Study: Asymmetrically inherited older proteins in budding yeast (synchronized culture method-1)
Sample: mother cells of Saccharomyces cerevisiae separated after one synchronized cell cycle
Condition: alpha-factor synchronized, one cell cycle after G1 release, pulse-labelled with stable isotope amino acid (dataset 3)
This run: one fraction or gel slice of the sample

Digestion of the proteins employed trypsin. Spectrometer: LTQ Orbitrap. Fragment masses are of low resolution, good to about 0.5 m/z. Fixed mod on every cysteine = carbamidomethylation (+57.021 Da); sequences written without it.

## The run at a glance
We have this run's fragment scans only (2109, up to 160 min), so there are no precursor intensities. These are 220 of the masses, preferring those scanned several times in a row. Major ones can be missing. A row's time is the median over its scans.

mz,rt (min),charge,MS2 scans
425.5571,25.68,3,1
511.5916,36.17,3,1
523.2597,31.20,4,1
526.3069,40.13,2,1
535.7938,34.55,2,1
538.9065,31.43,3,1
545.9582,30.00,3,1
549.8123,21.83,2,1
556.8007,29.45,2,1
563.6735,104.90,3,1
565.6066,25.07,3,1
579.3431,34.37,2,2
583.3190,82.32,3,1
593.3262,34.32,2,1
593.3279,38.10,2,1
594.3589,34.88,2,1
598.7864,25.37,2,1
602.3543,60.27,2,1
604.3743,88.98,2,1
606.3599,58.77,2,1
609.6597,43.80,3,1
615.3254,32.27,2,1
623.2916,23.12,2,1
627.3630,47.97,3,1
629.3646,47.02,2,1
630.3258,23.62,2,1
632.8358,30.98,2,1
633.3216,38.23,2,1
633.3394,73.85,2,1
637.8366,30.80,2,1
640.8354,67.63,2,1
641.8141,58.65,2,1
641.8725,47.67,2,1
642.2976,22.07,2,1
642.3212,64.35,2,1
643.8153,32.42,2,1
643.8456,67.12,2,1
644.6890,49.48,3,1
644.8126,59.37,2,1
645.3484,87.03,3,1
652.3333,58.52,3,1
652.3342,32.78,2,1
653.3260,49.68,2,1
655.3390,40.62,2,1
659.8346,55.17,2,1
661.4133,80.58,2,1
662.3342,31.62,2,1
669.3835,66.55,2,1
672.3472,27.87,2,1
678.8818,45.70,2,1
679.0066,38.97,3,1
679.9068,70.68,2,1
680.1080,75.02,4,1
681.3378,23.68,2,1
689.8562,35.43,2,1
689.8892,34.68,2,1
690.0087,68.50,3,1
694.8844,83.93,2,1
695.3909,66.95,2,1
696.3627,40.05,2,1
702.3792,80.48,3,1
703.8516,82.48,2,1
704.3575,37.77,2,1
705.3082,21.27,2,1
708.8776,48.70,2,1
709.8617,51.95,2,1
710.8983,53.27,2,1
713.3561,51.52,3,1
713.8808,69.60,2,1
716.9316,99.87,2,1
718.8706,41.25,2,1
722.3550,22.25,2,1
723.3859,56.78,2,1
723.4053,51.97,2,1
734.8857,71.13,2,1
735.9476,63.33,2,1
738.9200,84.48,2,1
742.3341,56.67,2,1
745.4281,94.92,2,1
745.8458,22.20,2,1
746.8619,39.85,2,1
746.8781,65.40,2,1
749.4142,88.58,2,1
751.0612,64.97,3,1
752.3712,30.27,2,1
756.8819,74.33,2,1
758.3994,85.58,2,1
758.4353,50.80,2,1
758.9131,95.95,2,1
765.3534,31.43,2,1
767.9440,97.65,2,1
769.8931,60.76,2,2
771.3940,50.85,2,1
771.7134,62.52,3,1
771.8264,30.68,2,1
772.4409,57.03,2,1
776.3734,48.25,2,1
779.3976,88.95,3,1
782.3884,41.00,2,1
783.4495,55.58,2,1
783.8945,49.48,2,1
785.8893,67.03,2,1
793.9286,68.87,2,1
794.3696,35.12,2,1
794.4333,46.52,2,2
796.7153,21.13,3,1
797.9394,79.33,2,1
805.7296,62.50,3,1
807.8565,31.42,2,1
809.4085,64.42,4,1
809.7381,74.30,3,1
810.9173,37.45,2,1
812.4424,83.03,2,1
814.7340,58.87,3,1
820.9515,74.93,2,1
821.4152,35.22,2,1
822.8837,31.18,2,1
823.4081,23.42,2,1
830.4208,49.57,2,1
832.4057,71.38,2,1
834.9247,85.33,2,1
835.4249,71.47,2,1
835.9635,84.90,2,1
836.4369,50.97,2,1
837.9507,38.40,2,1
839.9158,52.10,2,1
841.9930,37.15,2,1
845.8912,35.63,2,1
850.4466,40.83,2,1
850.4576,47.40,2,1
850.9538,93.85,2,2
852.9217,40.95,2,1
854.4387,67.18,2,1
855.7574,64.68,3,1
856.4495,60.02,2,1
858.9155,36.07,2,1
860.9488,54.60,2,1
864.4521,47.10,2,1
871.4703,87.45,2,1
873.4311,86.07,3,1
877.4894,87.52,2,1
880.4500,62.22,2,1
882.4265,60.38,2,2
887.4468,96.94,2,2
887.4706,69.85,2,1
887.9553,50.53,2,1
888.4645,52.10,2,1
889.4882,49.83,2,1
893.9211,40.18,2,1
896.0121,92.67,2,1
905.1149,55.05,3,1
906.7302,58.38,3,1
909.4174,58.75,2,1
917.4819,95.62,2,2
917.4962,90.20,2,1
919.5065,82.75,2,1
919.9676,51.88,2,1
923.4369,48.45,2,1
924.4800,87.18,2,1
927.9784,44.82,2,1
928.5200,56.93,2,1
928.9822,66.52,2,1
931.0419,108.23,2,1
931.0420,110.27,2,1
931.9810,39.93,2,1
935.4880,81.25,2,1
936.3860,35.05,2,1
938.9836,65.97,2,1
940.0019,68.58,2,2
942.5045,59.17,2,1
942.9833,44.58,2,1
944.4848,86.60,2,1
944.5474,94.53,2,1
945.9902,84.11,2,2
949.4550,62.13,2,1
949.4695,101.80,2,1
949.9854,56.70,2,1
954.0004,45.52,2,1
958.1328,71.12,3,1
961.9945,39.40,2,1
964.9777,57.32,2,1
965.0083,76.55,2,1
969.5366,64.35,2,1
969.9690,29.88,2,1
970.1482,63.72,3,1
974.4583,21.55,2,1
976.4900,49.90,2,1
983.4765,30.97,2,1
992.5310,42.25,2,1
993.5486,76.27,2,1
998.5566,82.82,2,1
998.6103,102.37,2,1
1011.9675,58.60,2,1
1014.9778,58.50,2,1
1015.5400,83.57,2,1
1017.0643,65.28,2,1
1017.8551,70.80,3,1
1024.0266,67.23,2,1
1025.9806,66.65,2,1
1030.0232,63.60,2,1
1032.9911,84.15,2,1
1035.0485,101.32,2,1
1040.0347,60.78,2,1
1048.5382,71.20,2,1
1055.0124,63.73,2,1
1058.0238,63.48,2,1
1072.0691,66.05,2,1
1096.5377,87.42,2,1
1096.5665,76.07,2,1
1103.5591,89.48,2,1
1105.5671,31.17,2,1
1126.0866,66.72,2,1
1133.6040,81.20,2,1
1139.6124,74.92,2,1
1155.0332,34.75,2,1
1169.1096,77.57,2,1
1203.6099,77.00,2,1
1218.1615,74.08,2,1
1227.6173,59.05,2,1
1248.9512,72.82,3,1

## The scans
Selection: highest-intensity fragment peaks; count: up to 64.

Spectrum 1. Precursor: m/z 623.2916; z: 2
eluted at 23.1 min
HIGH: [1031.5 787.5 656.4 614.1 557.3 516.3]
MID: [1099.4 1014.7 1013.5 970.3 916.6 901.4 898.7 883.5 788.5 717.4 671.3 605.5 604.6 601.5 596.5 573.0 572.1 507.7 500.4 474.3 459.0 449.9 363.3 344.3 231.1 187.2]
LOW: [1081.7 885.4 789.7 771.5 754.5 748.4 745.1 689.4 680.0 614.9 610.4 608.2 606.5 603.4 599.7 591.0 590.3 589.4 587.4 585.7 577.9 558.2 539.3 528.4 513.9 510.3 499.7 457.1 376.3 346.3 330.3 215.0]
Peak identities: {"363.3": "y3", "500.4": "y4", "557.3": "y5", "656.4": "y6", "787.5": "y7", "916.6": "y8", "1031.5": "y9", "516.3": "y9(2+)", "330.3": "b3", "590.3": "b5", "689.4": "b6", "883.5": "b8", "1099.4": "b10", "346.3": "y3-17", "539.3": "y5-18", "1013.5": "y9-18", "187.2": "a2", "614.1": "prec-18(2+)", "558.2": "y5 iso1", "788.5": "y7 iso1"}
Candidate peptides: {"TIDEMVGHSEK": "99%"}

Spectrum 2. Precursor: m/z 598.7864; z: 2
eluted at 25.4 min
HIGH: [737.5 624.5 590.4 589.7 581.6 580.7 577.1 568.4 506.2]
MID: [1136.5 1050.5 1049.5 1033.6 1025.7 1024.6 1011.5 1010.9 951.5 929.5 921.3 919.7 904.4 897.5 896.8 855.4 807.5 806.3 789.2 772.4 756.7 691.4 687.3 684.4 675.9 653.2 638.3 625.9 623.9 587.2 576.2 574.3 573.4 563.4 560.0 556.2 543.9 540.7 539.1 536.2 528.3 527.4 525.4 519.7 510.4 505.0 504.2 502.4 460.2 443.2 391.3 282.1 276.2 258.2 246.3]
Peak identities: {"510.4": "y4", "624.5": "y5", "737.5": "y6", "897.5": "y7", "1011.5": "y8", "506.2": "y8(2+)", "563.4": "y9(2+)", "460.2": "b4", "573.4": "b5", "687.3": "b6", "443.2": "b4-17", "556.2": "b5-17", "772.4": "a7", "589.7": "prec-18(2+)"}
Candidate peptides: {"ANNCINLDEK[+6.0201]": "99%"}

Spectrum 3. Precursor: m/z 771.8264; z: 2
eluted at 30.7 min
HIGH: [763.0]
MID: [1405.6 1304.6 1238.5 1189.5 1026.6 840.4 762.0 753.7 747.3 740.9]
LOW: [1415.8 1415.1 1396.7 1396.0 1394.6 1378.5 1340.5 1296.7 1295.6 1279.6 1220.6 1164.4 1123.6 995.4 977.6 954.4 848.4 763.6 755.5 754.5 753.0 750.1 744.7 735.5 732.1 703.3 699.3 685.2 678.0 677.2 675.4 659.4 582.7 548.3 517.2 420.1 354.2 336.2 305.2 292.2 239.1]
Peak identities: {"305.2": "y3", "548.3": "y5", "677.2": "y6", "840.4": "y7", "1026.6": "y8", "1189.5": "y9", "1304.6": "y10", "1405.6": "y11", "703.3": "b5", "995.4": "b7", "1238.5": "b9", "1396.7": "b11", "336.2": "b3-18", "848.4": "b6-18", "1220.6": "b9-18", "763.0": "prec-18(2+)"}
Candidate peptides: {"HTDYWYEQDSAK": "99%"}

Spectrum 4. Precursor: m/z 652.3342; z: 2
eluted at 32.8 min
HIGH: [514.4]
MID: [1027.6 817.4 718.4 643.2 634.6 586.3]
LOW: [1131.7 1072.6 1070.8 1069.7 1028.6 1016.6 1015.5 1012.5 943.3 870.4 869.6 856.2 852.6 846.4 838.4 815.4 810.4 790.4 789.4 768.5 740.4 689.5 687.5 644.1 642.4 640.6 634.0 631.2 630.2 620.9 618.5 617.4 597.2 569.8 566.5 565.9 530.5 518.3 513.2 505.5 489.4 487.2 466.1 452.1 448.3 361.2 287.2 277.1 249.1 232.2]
Peak identities: {"489.4": "y4", "617.4": "y5", "718.4": "y6", "817.4": "y7", "1027.6": "y9", "514.4": "y9(2+)", "277.1": "b2", "586.3": "b5", "1072.6": "b9", "249.1": "a2", "643.2": "prec-18(2+)", "618.5": "y5 iso1", "1028.6": "y9 iso1"}
Candidate peptides: {"FEPIVTQQEGR": "99%"}

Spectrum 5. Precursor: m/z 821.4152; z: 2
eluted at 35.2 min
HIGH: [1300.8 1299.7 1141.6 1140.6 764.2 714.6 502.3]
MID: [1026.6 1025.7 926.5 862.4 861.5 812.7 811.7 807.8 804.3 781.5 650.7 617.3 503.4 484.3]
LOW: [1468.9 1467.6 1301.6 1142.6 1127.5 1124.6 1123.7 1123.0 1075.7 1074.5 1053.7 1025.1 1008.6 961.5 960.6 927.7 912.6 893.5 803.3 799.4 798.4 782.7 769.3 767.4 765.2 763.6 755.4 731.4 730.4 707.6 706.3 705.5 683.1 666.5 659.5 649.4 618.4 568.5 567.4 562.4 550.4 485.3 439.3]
Peak identities: {"502.3": "y4", "617.3": "y5", "730.4": "y6", "861.5": "y7", "960.6": "y8", "1074.5": "y9", "1299.7": "y11", "650.7": "y11(2+)", "714.6": "y12(2+)", "764.2": "y13(2+)", "781.5": "b7", "1025.7": "b9", "1140.6": "b10", "484.3": "y4-18", "763.6": "b7-18", "1008.6": "b9-17", "1123.7": "b10-17", "812.7": "prec-18(2+)", "503.4": "y4 iso1", "618.4": "y5 iso1", "731.4": "y6 iso1", "782.7": "b7 iso1", "862.4": "y7 iso1", "1026.6": "b9 iso1", "1124.6": "b10-17 iso1", "1141.6": "b10 iso1", "1300.8": "y11 iso1"}
Candidate peptides: {"DVKPQNVMIDPTER": "99%"}

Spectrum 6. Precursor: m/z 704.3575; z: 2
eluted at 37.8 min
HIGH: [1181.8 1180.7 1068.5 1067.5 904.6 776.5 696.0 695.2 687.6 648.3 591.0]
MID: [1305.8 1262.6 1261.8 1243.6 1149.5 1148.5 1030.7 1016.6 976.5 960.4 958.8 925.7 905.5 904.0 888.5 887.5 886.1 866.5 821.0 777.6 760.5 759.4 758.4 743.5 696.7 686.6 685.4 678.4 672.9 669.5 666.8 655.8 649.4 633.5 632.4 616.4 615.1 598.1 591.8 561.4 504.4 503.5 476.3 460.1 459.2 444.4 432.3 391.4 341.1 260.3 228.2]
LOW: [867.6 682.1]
Peak identities: {"260.3": "y2", "432.3": "y4", "561.4": "y5", "648.3": "y6", "776.5": "y7", "904.6": "y8", "1067.5": "y9", "1180.7": "y10", "591.0": "y10(2+)", "228.2": "b2", "341.1": "b3", "504.4": "b4", "632.4": "b5", "760.5": "b6", "976.5": "b8", "1148.5": "b10", "1261.8": "b11", "758.4": "y7-18", "759.4": "y7-17", "887.5": "y8-17", "743.5": "b6-17", "1016.6": "b9-17", "1243.6": "b11-18", "476.3": "a4", "695.2": "prec-18(2+)", "649.4": "y6 iso1", "777.6": "y7 iso1", "888.5": "y8-17 iso1", "905.5": "y8 iso1", "1068.5": "y9 iso1", "1149.5": "b10 iso1", "1181.8": "y10 iso1"}
Candidate peptides: {"LNIYQQSEGDLK": "99%"}

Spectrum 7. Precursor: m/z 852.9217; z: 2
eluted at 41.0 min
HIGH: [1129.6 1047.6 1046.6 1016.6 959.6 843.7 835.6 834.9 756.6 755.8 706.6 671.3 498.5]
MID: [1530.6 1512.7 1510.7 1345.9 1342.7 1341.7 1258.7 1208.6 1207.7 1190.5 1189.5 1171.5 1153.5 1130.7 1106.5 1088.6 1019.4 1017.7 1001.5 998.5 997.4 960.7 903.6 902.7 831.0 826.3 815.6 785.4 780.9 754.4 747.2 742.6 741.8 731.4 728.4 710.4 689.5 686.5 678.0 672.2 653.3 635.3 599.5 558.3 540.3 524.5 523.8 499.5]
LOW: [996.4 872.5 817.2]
Peak identities: {"498.5": "y4", "599.5": "y5", "686.5": "y6", "815.6": "y7", "902.7": "y8", "959.6": "y9", "1016.6": "y10", "1129.6": "y11", "1258.7": "y12", "1345.9": "y13", "780.9": "y16(2+)", "689.5": "b8", "1019.4": "b12", "1106.5": "b13", "1207.7": "b14", "998.5": "y10-18", "558.3": "b7-18", "671.3": "b8-18", "728.4": "b9-18", "785.4": "b10-18", "872.5": "b11-18", "1001.5": "b12-18", "1088.6": "b13-18", "1189.5": "b14-18", "1512.7": "b17-18", "843.7": "prec-18(2+)", "499.5": "y4 iso1", "903.6": "y8 iso1", "960.7": "y9 iso1", "1017.7": "y10 iso1", "1130.7": "y11 iso1", "1190.5": "b14-18 iso1", "1208.6": "b14 iso1"}
Candidate peptides: {"GSGGTSELGGSESTPLLR": "99%"}

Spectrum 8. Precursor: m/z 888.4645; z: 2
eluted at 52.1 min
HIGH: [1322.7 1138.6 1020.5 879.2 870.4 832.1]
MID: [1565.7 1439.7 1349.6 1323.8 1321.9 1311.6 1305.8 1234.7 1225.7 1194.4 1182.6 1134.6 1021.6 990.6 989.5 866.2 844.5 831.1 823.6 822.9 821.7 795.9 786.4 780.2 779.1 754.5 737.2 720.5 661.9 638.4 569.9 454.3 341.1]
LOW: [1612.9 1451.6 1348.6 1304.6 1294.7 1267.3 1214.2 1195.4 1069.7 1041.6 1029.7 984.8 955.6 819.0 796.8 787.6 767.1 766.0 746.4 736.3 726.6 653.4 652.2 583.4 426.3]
Peak identities: {"1041.6": "y9", "1138.6": "y10", "569.9": "y10(2+)", "1225.7": "y11", "1322.7": "y12", "661.9": "y12(2+)", "1451.6": "y13", "726.6": "y13(2+)", "1565.7": "y14", "832.1": "y15(2+)", "454.3": "b4", "638.4": "b6", "1182.6": "b11", "1311.6": "b12", "1439.7": "b13", "1304.6": "y12-18", "1305.8": "y12-17", "1294.7": "b12-17", "426.3": "a4", "879.2": "prec-18(2+)", "1323.8": "y12 iso1"}
Candidate peptides: {"IPNEPSPGYNIEQLAK[+6.0201]": "99%"}

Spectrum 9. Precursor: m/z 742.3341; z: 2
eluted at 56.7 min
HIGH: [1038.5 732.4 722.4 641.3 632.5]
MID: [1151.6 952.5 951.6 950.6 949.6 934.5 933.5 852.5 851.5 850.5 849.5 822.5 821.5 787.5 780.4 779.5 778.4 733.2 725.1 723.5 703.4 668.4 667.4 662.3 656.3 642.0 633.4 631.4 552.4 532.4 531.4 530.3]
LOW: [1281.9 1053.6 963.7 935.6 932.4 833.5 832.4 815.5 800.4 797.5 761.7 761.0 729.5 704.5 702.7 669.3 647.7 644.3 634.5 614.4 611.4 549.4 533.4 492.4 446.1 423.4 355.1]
Peak identities: {"423.4": "y3", "552.4": "y4", "667.4": "y5", "852.5": "y7", "1038.5": "y8", "1151.6": "y9", "656.3": "y10(2+)", "632.5": "b5", "932.4": "b8", "614.4": "b5-18", "729.5": "b6-17", "800.4": "b7-17", "633.4": "b5 iso1"}
Candidate peptides: {"TACIWNADEFTR": "99%"}

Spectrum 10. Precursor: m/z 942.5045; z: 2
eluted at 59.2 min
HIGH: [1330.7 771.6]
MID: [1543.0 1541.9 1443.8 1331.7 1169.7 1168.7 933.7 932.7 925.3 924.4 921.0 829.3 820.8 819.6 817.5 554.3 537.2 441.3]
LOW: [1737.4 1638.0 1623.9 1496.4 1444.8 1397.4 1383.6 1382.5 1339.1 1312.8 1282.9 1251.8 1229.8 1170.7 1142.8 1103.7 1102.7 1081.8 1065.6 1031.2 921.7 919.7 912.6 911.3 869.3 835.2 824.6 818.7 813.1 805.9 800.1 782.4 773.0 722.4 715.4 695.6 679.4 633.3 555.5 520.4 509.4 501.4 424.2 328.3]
Peak identities: {"819.6": "y7", "1330.7": "y12", "1443.8": "y13", "722.4": "y13(2+)", "771.6": "y14(2+)", "829.3": "y15(2+)", "441.3": "b4", "554.3": "b5", "1065.6": "b10", "1251.8": "b12", "1623.9": "b15", "501.4": "y4-17", "715.4": "y6-17", "1312.8": "y12-18", "424.2": "b4-17", "537.2": "b5-17", "555.5": "b5 iso1", "1331.7": "y12 iso1", "1444.8": "y13 iso1"}
Candidate peptides: {"INNVIPTTVLSVDEQNK": "99%"}

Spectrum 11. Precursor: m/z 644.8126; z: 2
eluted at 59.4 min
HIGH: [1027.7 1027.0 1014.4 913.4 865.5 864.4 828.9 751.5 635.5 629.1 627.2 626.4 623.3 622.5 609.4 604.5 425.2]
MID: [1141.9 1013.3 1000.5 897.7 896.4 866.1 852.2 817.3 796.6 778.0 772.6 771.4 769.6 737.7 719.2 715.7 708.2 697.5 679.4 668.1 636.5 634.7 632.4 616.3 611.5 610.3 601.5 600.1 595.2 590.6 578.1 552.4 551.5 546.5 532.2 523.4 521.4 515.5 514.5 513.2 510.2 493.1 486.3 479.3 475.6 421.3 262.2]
Peak identities: {"604.5": "y5", "751.5": "y6", "864.4": "y7", "1027.7": "y8", "514.5": "y8(2+)", "425.2": "b3", "913.4": "b7", "521.4": "b4-17", "896.4": "b7-17", "262.2": "b2 or y2", "635.5": "prec-18(2+)"}
Candidate peptides: {"FNYLFEVNDK": "99%"}

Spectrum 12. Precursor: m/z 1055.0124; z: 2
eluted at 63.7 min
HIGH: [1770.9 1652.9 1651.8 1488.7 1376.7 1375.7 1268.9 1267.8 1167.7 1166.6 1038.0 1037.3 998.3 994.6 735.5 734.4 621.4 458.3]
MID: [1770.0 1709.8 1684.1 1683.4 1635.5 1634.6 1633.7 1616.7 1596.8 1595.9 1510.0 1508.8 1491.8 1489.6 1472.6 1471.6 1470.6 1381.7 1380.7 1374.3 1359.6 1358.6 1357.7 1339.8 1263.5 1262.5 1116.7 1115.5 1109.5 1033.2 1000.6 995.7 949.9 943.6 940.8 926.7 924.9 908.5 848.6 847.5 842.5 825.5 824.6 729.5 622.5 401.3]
Peak identities: {"401.3": "y3", "458.3": "y4", "621.4": "y5", "734.4": "y6", "847.5": "y7", "994.6": "y8", "1109.5": "y9", "1166.6": "y10", "1267.8": "y11", "1380.7": "y12", "1508.8": "y13", "1595.9": "y14", "1770.0": "y16", "949.9": "y17(2+)", "998.3": "y18(2+)", "729.5": "b7", "842.5": "b8", "943.6": "b9", "1000.6": "b10", "1115.5": "b11", "1262.5": "b12", "1375.7": "b13", "1488.7": "b14", "1651.8": "b15", "1491.8": "y13-17", "824.6": "b8-18", "825.5": "b8-17", "1357.7": "b13-18", "1358.6": "b13-17", "1470.6": "b14-18", "1471.6": "b14-17", "1633.7": "b15-18", "622.5": "y5 iso1", "735.5": "y6 iso1", "848.6": "y7 iso1", "995.7": "y8 iso1", "1116.7": "b11 iso1", "1167.7": "y10 iso1", "1263.5": "b12 iso1", "1268.9": "y11 iso1", "1359.6": "b13-17 iso1", "1376.7": "b13 iso1", "1381.7": "y12 iso1", "1472.6": "b14-17 iso1", "1489.6": "b14 iso1", "1510.0": "y13 iso1", "1596.8": "y14 iso1", "1652.9": "b15 iso1", "1770.9": "y16 iso1"}
Candidate peptides: {"NPQSSSQLTGDFIIYGPER": "99%"}

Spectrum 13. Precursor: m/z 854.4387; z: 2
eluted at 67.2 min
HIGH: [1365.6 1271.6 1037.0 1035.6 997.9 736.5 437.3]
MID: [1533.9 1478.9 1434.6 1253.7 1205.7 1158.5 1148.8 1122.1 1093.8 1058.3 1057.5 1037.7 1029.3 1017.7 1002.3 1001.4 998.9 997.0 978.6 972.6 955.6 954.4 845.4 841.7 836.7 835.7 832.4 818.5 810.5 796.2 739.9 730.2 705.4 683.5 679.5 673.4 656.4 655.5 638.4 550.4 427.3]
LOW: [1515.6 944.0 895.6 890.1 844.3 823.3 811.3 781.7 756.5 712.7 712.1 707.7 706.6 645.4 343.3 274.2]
Peak identities: {"274.2": "y2", "437.3": "y3", "550.4": "y4", "679.5": "y5", "736.5": "y6", "978.6": "y8", "1035.6": "y9", "1148.8": "y10", "1205.7": "y11", "1365.6": "y12", "683.5": "y12(2+)", "1478.9": "y13", "739.9": "y13(2+)", "343.3": "b3", "673.4": "b6", "972.6": "b9", "1158.5": "b11", "1271.6": "b12", "1533.9": "b14", "1017.7": "y9-18", "655.5": "b6-18", "656.4": "b6-17", "1253.7": "b12-18", "645.4": "a6", "845.4": "prec-18(2+)"}
Candidate peptides: {"TQICGIGEIGEIYVR": "99%"}

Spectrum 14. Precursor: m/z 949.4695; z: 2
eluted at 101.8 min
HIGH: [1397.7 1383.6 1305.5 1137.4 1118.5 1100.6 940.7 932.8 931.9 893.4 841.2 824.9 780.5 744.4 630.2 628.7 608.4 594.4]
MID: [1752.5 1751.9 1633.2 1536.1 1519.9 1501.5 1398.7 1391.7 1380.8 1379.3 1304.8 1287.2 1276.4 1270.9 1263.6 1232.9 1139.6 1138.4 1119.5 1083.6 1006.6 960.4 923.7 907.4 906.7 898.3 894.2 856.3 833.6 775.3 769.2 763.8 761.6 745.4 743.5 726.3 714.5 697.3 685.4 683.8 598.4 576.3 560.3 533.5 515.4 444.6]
Peak identities: {"594.4": "y5", "780.5": "y6", "893.4": "y7", "1137.4": "y9", "1397.7": "y11", "761.6": "b7", "1118.5": "b10", "1304.8": "b11", "1391.7": "b12", "1519.9": "b13", "1751.9": "b15", "576.3": "y5-18", "630.2": "b6-18", "743.5": "b7-18", "744.4": "b7-17", "1100.6": "b10-18", "940.7": "prec-18(2+)", "745.4": "b7-17 iso1", "894.2": "y7 iso1", "1119.5": "b10 iso1", "1138.4": "y9 iso1", "1398.7": "y11 iso1"}
Candidate peptides: {"SVSQVFIDEIWSQMTK": "99%"}

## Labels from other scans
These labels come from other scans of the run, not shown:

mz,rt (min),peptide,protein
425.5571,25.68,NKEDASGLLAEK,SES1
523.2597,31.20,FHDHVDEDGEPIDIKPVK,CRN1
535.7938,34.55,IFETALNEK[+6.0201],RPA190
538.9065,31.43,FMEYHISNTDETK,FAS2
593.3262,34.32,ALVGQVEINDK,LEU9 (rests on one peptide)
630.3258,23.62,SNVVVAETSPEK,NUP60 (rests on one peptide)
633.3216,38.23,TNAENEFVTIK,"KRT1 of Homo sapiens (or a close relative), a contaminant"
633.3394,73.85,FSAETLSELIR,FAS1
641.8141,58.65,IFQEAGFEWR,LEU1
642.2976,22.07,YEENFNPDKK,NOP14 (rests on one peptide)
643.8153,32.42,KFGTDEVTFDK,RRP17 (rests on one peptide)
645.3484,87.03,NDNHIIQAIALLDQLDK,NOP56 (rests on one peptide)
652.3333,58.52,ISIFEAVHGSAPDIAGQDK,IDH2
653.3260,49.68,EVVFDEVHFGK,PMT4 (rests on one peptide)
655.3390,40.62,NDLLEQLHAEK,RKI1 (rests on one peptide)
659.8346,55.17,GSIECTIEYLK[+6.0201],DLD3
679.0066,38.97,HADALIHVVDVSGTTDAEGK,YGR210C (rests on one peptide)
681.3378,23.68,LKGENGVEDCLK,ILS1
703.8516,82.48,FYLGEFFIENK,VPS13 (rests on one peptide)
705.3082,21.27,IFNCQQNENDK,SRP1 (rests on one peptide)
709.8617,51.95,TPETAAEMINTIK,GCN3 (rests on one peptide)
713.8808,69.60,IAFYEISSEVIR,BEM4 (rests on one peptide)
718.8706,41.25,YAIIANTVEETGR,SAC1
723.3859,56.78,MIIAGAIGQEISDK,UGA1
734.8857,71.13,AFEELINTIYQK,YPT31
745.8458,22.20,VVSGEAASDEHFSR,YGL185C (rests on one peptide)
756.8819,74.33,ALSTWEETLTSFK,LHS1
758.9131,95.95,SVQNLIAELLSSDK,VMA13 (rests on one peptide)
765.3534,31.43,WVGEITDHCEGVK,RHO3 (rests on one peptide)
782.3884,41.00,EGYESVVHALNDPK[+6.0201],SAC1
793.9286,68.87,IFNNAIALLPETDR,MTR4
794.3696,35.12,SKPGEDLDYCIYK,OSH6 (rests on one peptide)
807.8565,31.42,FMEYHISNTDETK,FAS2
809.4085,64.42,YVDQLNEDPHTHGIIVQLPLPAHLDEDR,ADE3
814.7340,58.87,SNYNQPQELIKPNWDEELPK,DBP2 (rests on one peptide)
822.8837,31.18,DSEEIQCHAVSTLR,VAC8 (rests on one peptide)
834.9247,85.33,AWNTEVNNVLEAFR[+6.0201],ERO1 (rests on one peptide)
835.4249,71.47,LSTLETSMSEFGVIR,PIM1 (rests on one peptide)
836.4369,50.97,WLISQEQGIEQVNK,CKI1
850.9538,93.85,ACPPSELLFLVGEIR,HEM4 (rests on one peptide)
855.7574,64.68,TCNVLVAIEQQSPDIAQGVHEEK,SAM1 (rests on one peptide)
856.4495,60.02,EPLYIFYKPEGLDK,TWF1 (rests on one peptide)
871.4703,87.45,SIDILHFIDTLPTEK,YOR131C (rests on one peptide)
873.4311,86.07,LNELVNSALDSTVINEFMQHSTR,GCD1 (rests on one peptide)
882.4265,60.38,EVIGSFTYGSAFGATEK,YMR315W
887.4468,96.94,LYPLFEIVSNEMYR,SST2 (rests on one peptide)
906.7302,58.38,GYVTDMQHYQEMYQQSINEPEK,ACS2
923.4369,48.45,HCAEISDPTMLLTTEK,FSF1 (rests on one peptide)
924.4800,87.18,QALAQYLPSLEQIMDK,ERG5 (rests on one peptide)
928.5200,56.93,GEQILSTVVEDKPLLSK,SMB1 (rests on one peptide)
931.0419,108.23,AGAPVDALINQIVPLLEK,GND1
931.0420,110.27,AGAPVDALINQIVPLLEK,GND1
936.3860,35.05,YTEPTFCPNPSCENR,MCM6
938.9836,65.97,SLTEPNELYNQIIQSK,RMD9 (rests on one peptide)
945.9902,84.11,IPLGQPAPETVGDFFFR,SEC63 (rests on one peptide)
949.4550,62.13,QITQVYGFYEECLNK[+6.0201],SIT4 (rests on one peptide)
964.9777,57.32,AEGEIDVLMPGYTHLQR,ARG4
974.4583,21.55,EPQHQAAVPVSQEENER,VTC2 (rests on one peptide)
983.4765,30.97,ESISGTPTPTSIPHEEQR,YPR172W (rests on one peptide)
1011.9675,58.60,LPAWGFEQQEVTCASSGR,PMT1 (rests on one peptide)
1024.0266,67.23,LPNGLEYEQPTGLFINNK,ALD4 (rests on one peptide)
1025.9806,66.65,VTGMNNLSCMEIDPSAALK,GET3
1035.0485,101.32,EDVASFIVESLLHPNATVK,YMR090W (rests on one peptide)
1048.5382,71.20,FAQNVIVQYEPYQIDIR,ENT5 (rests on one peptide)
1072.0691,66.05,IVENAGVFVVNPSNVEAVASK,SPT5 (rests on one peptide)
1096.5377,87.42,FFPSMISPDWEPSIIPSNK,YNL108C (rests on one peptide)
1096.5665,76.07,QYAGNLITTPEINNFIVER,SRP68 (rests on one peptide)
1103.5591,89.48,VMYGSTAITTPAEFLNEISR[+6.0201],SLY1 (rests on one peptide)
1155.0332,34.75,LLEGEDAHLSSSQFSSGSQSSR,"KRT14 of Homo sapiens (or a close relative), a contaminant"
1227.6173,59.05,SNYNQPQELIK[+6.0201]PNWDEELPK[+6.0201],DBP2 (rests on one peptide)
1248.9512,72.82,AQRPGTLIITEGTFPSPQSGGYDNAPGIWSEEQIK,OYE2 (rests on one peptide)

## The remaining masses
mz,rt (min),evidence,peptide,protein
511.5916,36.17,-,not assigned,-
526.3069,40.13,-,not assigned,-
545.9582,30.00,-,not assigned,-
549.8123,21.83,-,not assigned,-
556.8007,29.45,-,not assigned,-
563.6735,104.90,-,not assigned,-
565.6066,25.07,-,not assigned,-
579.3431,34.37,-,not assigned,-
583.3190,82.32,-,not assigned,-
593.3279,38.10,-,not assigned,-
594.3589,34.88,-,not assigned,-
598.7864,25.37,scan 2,ANNCINLDEK[+6.0201],INO1
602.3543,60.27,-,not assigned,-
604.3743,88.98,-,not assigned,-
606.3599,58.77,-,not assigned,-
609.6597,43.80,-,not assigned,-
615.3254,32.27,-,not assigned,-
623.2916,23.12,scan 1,TIDEMVGHSEK,GLT1
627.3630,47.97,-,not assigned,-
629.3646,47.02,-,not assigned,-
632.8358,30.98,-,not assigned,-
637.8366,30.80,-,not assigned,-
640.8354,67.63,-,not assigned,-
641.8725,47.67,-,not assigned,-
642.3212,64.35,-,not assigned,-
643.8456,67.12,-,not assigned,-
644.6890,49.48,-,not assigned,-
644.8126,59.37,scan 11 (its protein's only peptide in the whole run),FNYLFEVNDK,PAM16 (rests on one peptide)
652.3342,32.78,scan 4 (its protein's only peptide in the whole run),FEPIVTQQEGR,MCM1 (rests on one peptide)
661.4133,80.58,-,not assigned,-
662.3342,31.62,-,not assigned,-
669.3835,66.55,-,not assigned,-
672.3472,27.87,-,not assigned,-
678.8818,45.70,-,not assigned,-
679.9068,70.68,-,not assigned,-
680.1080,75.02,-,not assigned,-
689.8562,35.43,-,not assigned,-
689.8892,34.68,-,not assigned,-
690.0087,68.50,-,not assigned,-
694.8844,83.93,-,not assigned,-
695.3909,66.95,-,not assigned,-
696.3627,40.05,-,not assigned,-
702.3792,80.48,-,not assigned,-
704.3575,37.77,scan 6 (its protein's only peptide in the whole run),LNIYQQSEGDLK,NOP16 (rests on one peptide)
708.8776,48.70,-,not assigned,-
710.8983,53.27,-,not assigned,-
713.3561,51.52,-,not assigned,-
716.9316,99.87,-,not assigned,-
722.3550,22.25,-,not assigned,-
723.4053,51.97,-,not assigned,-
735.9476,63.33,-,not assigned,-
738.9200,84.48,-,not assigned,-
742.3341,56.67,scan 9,TACIWNADEFTR,ARO1
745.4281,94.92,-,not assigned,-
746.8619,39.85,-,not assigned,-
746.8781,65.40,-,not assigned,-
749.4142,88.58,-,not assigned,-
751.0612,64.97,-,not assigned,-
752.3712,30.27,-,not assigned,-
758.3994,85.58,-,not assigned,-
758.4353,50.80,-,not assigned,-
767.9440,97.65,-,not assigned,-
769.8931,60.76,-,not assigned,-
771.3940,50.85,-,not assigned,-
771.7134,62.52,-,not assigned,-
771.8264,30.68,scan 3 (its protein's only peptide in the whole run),HTDYWYEQDSAK,RPB3 (rests on one peptide)
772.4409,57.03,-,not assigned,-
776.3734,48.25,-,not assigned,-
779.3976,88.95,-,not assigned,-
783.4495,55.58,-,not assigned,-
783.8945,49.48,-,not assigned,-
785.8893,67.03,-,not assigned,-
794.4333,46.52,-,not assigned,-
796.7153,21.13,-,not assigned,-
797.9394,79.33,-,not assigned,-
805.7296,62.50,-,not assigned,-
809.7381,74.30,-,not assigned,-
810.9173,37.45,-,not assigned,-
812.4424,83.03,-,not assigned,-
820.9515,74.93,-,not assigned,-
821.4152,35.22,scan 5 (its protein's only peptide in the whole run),DVKPQNVMIDPTER,CKA2 (rests on one peptide)
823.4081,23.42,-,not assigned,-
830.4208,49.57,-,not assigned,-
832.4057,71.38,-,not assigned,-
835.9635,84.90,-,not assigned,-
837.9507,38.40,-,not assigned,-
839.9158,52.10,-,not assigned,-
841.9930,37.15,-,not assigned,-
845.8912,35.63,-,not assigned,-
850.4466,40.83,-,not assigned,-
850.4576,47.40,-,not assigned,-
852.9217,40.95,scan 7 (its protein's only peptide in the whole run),GSGGTSELGGSESTPLLR,CCC1 (rests on one peptide)
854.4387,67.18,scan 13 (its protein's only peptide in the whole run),TQICGIGEIGEIYVR,LYS2 (rests on one peptide)
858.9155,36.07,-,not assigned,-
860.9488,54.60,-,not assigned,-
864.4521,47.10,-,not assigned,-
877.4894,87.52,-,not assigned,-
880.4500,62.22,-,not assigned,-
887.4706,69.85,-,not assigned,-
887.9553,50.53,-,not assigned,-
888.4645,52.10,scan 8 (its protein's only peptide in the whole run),IPNEPSPGYNIEQLAK[+6.0201],KAE1 (rests on one peptide)
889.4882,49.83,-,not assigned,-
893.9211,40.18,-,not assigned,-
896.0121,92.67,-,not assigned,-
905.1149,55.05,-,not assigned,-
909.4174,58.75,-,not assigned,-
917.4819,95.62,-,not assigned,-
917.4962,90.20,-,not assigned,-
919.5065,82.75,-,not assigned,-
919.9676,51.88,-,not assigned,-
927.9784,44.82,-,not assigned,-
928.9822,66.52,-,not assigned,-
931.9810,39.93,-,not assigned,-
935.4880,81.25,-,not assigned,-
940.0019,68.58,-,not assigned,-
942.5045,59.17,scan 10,INNVIPTTVLSVDEQNK,RRP5
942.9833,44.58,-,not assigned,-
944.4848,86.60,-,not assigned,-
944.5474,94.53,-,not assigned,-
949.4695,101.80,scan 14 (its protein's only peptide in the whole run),SVSQVFIDEIWSQMTK,VPS25 (rests on one peptide)
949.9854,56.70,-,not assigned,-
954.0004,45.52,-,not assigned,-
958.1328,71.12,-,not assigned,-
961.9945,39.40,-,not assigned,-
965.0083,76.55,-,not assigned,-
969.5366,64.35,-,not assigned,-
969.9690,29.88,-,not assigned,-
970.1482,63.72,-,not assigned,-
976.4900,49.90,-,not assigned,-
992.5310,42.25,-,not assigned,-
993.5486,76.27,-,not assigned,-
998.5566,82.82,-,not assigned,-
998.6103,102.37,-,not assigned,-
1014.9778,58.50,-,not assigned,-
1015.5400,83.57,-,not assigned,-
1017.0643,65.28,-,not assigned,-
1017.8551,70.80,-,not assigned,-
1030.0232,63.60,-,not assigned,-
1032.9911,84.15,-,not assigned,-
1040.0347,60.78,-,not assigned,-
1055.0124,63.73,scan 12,NPQSSSQLTGDFIIYGPER,EMP24
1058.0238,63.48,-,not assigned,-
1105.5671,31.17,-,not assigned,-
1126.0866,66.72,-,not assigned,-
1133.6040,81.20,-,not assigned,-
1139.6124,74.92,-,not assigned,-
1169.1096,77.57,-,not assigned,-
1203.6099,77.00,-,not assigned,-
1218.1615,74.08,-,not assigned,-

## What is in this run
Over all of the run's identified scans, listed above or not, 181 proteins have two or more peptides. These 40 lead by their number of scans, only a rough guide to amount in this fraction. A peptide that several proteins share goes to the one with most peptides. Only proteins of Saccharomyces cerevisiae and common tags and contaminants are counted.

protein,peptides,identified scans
"Glyceraldehyde-3-phosphate dehydrogenase 2 (TDH2, P00358)",4,48
"Heat shock protein SSA1 (SSA1, P10591)",8,41
"Pyruvate decarboxylase isozyme 1 (PDC1, P06169)",8,41
"Elongation factor 3A (YEF3, P16521)",7,26
"Small ribosomal subunit protein uS9A (RPS16A, P0CX51)",3,17
"6-phosphogluconate dehydrogenase, decarboxylating 1 (GND1, P38720)",3,13
"Glucose-6-phosphate isomerase (PGI1, P12709)",5,10
"ATP-dependent RNA helicase eIF4A (TIF1, P10081)",3,10
"Ribosome-associated molecular chaperone SSB2 (SSB2, P40150)",6,9
"Valine--tRNA ligase, mitochondrial (VAS1, P07806)",7,8
"Fatty acid synthase subunit alpha (FAS2, P19097)",6,8
"Heat shock protein SSA2 (SSA2, P10592)",4,8
"Long-chain-fatty-acid--CoA ligase 1 (FAA1, P30624)",5,7
"Alanine--tRNA ligase, mitochondrial (ALA1, P40825)",5,7
"Actin (ACT1, P60010)",4,7
"Ketol-acid reductoisomerase, mitochondrial (ILV5, P06168)",2,7
"Glycerol-1-phosphate phosphohydrolase 1 (GPP1, P41277)",2,7
"Acetyl-CoA carboxylase (ACC1, Q00955)",6,6
"Pentafunctional AROM polypeptide (ARO1, P08566)",6,6
"Isoleucine--tRNA ligase, cytoplasmic (ILS1, P09436)",5,6
"Keratin, type II cytoskeletal 1 (KRT1, P04264, Homo sapiens), a common contaminant",5,6
"Fatty acid synthase subunit beta (FAS1, P07149)",4,6
"Serine--tRNA ligase, cytoplasmic (SES1, P07284)",3,6
"Elongation factor 1-alpha (TEF1, P02994)",2,6
"Small ribosomal subunit protein uS10 (RPS20, P38701)",2,6
"Coatomer subunit gamma (SEC21, P32074)",5,5
"V-type proton ATPase subunit B (VMA2, P16140)",4,5
"Multifunctional protein URA2 (URA2, P07259)",4,5
"Heat shock protein STI1 (STI1, P15705)",4,5
"Inositol-3-phosphate synthase (INO1, P11986)",3,5
"Plasma membrane ATPase 1 (PMA1, P05030)",2,5
"Fructose-bisphosphate aldolase (FBA1, P14540)",2,5
"4-aminobutyrate aminotransferase (UGA1, P17649)",4,4
"EH domain-containing and endocytosis protein 1 (EDE1, P34216)",4,4
"Aminopeptidase 2, mitochondrial (APE2, P32454)",4,4
"Glutamine--fructose-6-phosphate aminotransferase [isomerizing] (GFA1, P14742)",4,4
"Heat shock protein 60, mitochondrial (HSP60, P19882)",3,4
"Nuclear localization sequence-binding protein (NSR1, P27476)",3,4
"T-complex protein 1 subunit zeta (CCT6, P39079)",3,4
"Glycine--tRNA ligase 1, mitochondrial (GRS1, P38088)",3,4